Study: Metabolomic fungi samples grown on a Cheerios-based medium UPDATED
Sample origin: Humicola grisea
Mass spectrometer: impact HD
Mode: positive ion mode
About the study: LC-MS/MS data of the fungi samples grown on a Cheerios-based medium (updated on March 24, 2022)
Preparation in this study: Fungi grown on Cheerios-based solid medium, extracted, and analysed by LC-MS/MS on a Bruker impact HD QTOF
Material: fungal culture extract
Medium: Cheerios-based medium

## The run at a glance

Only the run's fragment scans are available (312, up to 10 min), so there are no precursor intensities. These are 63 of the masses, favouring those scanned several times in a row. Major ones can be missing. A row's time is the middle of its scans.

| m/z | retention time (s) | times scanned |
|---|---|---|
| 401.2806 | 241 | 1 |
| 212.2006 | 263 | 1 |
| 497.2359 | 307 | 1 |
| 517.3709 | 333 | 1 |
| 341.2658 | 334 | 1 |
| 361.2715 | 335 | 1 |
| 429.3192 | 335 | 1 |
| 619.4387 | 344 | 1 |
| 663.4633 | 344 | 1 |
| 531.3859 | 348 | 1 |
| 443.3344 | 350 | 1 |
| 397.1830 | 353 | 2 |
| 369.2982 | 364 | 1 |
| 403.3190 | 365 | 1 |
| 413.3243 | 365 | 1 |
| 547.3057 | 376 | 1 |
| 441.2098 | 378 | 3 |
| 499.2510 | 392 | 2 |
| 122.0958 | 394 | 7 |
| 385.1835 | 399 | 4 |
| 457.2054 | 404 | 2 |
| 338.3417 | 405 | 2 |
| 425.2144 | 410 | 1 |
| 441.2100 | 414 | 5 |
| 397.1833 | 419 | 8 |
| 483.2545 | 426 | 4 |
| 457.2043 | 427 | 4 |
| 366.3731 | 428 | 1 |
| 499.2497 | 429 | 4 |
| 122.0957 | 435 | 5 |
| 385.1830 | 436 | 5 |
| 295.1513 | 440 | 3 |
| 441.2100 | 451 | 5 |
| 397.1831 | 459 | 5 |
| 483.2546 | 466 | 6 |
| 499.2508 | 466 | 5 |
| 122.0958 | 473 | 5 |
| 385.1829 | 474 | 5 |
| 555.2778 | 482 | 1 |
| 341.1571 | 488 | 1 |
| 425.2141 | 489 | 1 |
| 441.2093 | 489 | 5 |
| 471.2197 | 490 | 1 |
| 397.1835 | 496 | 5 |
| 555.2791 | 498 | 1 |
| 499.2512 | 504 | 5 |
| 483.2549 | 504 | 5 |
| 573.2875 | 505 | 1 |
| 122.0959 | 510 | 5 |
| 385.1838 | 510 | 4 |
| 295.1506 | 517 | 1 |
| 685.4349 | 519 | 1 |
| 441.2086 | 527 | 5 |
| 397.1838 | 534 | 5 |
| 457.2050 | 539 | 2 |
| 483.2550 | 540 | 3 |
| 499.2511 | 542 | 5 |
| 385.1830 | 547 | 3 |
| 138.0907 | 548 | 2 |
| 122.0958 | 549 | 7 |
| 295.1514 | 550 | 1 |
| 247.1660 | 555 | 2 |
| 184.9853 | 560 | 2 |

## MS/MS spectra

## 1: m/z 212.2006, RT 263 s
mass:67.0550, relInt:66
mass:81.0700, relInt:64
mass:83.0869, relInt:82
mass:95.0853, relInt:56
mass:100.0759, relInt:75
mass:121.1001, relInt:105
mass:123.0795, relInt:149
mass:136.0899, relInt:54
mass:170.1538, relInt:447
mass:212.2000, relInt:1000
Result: Neutral losses: C3H6 to 170.1538. [M+H]+ of C13H25NO; best candidate, uncertain: N-Ethyl-4-menthane-3-carboxamide, CCNC(=O)C1CC(C)CCC1C(C)C. Estimated probability 0.66. Class: Prenol lipids.
Ranked candidates for C13H25NO [M+H]+: N-Ethyl-4-menthane-3-carboxamide, CCNC(=O)C1CC(C)CCC1C(C)C: 66%; none of these: 34%

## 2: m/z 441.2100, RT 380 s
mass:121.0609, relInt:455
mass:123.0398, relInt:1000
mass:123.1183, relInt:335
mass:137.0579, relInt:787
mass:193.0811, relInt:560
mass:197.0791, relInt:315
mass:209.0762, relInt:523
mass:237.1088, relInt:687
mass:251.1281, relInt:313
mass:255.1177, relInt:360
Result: Ion C20H34NaO9+, likely [M+Na]+ of C20H34O9; structure open. A better scan would help confirm this. Estimated probability 0.81.

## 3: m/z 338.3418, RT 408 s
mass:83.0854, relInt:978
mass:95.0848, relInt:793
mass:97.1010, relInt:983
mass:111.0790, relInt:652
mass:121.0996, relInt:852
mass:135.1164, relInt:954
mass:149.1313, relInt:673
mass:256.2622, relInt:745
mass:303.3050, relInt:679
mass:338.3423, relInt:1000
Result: Neutral losses: H2O + NH3 to 303.3050. Ion C22H44NO+, likely [M+H]+ of C22H43NO; structure open. Estimated probability 0.95.

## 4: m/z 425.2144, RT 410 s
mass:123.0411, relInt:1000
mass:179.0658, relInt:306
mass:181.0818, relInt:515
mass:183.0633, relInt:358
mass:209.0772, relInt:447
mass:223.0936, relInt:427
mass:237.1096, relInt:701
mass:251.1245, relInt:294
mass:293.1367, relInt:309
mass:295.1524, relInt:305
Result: Ion C20H34NaO8+, likely [M+Na]+ of C20H34O8; structure open. Estimated probability 0.88.

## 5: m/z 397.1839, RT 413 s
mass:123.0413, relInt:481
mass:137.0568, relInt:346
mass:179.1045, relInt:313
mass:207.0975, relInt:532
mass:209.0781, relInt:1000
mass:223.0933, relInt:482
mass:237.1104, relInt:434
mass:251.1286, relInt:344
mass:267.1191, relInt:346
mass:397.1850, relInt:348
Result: Ion C18H30NaO8+, likely [M+Na]+ of C18H30O8; structure open. A better scan would help confirm this. Estimated probability 0.84.

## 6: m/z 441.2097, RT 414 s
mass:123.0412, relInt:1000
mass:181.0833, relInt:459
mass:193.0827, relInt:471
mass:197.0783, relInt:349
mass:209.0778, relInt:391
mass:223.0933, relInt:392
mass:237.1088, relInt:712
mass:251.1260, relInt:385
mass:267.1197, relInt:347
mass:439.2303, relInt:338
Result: Ion C20H34NaO9+, likely [M+Na]+ of C20H34O9; structure open. A better scan would help confirm this. Estimated probability 0.81.

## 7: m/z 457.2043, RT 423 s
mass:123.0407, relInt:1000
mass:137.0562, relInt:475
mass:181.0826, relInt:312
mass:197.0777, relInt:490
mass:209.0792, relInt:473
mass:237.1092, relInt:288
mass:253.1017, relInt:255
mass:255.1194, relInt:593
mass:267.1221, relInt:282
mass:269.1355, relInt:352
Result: Ion C20H34NaO10+, likely [M+Na]+ of C20H34O10; structure open. A better scan would help confirm this. Estimated probability 0.78.

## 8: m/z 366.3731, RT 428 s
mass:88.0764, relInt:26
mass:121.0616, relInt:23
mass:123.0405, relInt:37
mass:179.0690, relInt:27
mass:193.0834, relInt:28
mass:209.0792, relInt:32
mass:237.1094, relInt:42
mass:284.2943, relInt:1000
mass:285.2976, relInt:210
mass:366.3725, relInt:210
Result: Ion C24H48NO+, likely [M+H]+ of C24H47NO; structure open. A better scan would help confirm this. Estimated probability 0.77.

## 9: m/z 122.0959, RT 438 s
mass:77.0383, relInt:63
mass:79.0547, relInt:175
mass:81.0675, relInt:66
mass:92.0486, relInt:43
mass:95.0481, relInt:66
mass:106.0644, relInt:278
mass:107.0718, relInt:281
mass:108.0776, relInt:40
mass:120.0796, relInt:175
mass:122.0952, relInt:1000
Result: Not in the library, but it fragments like 3,5-Dimethylpyridine (Cc1cncc(C)c1) offset by +14.0157 = +CH2. Formula C8H11N, [M+H]+. Reads as one more CH2 (methylated form or homolog). Treat the relationship as a lead only.

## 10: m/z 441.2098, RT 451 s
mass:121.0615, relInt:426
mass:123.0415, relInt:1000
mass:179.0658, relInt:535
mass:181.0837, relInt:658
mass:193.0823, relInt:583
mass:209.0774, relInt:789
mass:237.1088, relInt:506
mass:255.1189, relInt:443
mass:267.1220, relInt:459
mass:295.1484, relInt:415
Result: Ion C20H34NaO9+, likely [M+Na]+ of C20H34O9; structure open. A better scan would help confirm this. Estimated probability 0.81.

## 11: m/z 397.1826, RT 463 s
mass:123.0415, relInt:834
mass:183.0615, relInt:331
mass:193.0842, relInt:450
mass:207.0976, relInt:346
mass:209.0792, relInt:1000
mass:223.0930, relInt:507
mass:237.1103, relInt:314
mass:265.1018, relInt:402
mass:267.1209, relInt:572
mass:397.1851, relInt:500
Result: Ion C18H30NaO8+, likely [M+Na]+ of C18H30O8; structure open. A better scan would help confirm this. Estimated probability 0.84.

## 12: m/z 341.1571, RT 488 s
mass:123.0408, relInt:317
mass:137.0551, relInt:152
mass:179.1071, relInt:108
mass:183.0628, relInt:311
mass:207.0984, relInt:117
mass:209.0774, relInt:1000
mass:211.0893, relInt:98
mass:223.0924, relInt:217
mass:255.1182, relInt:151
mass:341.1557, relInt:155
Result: Ion C15H26NaO7+, likely [M+Na]+ of C15H26O7; structure open. A better scan would help confirm this. Estimated probability 0.73.

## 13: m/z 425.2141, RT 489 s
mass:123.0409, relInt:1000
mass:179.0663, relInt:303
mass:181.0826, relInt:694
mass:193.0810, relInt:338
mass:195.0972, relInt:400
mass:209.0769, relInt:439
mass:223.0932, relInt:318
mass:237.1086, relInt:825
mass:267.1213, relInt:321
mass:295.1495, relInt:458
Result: Ion C20H34NaO8+, likely [M+Na]+ of C20H34O8; structure open. A better scan would help confirm this. Estimated probability 0.85.

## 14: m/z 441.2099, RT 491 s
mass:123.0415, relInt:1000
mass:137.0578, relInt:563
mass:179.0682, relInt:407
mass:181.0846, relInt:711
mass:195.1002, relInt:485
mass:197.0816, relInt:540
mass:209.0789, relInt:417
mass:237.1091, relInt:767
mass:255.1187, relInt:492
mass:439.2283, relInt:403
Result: Ion C20H34NaO9+, likely [M+Na]+ of C20H34O9; structure open. A better scan would help confirm this. Estimated probability 0.80.

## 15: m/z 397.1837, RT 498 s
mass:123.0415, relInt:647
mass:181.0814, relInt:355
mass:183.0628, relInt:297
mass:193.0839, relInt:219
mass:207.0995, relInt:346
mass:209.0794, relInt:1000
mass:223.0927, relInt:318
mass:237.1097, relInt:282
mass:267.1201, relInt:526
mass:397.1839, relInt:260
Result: Ion C18H30NaO8+, likely [M+Na]+ of C18H30O8; structure open. A better scan would help confirm this. Estimated probability 0.84.

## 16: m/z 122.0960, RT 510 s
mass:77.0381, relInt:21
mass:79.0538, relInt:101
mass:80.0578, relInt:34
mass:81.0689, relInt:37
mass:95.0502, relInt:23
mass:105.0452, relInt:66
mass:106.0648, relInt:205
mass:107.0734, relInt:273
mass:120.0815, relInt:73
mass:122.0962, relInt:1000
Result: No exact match. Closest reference: 3,5-Dimethylpyridine, Cc1cncc(C)c1 ([M+H]+ 108.0808), shifted by +14.0157 (+CH2). That gives C8H11N ([M+H]+). Suggests one more CH2 (methylated form or homolog). The formula is firmer than the structure.

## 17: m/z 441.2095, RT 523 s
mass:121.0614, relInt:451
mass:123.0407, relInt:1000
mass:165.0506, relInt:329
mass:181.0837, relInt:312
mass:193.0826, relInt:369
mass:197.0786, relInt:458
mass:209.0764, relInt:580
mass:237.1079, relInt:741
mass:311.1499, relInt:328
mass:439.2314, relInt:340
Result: Ion C20H34NaO9+, likely [M+Na]+ of C20H34O9; structure open. A better scan would help confirm this. Estimated probability 0.81.

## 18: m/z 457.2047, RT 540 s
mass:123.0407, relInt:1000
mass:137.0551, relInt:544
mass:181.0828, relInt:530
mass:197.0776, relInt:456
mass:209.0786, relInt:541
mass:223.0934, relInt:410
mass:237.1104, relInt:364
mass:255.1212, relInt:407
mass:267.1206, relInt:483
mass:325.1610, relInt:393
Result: Neutral losses: C5H8O4 to 325.1610. Ion C20H34NaO10+, likely [M+Na]+ of C20H34O10; structure open. A better scan would help confirm this. Estimated probability 0.79.

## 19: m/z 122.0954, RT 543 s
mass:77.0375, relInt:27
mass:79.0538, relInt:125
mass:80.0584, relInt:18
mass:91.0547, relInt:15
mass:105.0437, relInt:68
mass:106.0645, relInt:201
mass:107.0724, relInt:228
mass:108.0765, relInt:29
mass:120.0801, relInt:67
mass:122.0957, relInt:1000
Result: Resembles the [M+H]+ spectrum of 3,5-Dimethylpyridine (Cc1cncc(C)c1, m/z 108.0808); the precursor differs by +CH2. Formula C8H11N, [M+H]+. Reads as one more CH2 (methylated form or homolog). Treat the relationship as a lead only.

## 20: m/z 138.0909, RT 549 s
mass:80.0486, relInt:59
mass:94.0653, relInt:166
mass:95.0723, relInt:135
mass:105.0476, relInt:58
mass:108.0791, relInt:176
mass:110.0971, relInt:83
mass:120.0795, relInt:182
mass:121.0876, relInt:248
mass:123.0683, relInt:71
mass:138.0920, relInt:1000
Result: Ion C8H12NO+, likely [M+H]+ of C8H11NO; structure open. Estimated probability 0.91.

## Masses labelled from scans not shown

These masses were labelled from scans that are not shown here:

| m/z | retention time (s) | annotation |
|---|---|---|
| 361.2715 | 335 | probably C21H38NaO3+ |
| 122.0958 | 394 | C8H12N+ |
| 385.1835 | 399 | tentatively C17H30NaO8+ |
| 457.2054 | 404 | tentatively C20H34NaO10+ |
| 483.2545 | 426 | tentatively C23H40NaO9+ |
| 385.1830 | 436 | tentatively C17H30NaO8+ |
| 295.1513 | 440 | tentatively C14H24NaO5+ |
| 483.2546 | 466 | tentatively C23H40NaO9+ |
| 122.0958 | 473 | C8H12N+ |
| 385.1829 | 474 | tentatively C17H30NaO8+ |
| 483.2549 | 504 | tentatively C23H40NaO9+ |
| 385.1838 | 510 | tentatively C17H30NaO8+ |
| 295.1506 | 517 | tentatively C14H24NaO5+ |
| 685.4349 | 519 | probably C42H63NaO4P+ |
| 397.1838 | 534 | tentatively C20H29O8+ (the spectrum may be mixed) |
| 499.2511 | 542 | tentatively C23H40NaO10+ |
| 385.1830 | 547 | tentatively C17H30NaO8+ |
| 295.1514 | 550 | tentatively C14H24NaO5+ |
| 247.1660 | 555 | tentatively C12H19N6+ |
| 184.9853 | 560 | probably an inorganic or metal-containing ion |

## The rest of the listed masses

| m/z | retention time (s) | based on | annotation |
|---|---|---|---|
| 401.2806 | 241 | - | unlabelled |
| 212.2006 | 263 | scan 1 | tentatively N-Ethyl-4-menthane-3-carboxamide, C13H25NO [M+H]+ |
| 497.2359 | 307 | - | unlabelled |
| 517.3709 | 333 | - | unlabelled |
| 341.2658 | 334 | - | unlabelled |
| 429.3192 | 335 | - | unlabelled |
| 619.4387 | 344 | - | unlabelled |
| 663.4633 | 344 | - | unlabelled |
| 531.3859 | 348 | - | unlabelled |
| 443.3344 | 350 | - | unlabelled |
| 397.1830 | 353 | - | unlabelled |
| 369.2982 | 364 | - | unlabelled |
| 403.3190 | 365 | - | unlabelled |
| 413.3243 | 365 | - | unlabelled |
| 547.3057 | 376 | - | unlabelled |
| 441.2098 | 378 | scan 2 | probably C20H34O9 [M+Na]+ |
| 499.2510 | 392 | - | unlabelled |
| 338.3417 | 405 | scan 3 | probably C22H43NO [M+H]+ |
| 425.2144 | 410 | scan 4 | probably C20H34O8 [M+Na]+ |
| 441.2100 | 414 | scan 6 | probably C20H34O9 [M+Na]+ |
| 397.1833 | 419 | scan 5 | probably C18H30O8 [M+Na]+ |
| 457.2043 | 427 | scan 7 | probably C20H34O10 [M+Na]+ |
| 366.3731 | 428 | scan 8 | probably C24H47NO [M+H]+ |
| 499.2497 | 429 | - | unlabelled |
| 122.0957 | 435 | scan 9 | probably C8H11N [M+H]+ |
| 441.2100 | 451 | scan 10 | probably C20H34O9 [M+Na]+ |
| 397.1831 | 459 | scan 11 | probably C18H30O8 [M+Na]+ |
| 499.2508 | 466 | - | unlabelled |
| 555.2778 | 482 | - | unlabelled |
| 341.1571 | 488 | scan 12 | probably C15H26O7 [M+Na]+ |
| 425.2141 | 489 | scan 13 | probably C20H34O8 [M+Na]+ |
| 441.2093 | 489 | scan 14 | probably C20H34O9 [M+Na]+ |
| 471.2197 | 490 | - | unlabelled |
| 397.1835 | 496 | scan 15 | probably C18H30O8 [M+Na]+ |
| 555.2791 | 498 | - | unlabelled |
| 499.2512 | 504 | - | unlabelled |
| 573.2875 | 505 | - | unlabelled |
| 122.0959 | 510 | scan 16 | probably C8H11N [M+H]+ |
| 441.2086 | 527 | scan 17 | probably C20H34O9 [M+Na]+ |
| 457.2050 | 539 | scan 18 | probably C20H34O10 [M+Na]+ |
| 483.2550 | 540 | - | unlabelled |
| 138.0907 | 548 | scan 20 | probably C8H11NO [M+H]+ |
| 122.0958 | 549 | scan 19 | probably C8H11N [M+H]+ |

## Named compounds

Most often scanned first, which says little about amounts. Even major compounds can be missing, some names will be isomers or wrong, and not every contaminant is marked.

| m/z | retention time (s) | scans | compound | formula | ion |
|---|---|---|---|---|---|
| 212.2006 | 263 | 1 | tentatively N-Ethyl-4-menthane-3-carboxamide | C13H25NO | [M+H]+ |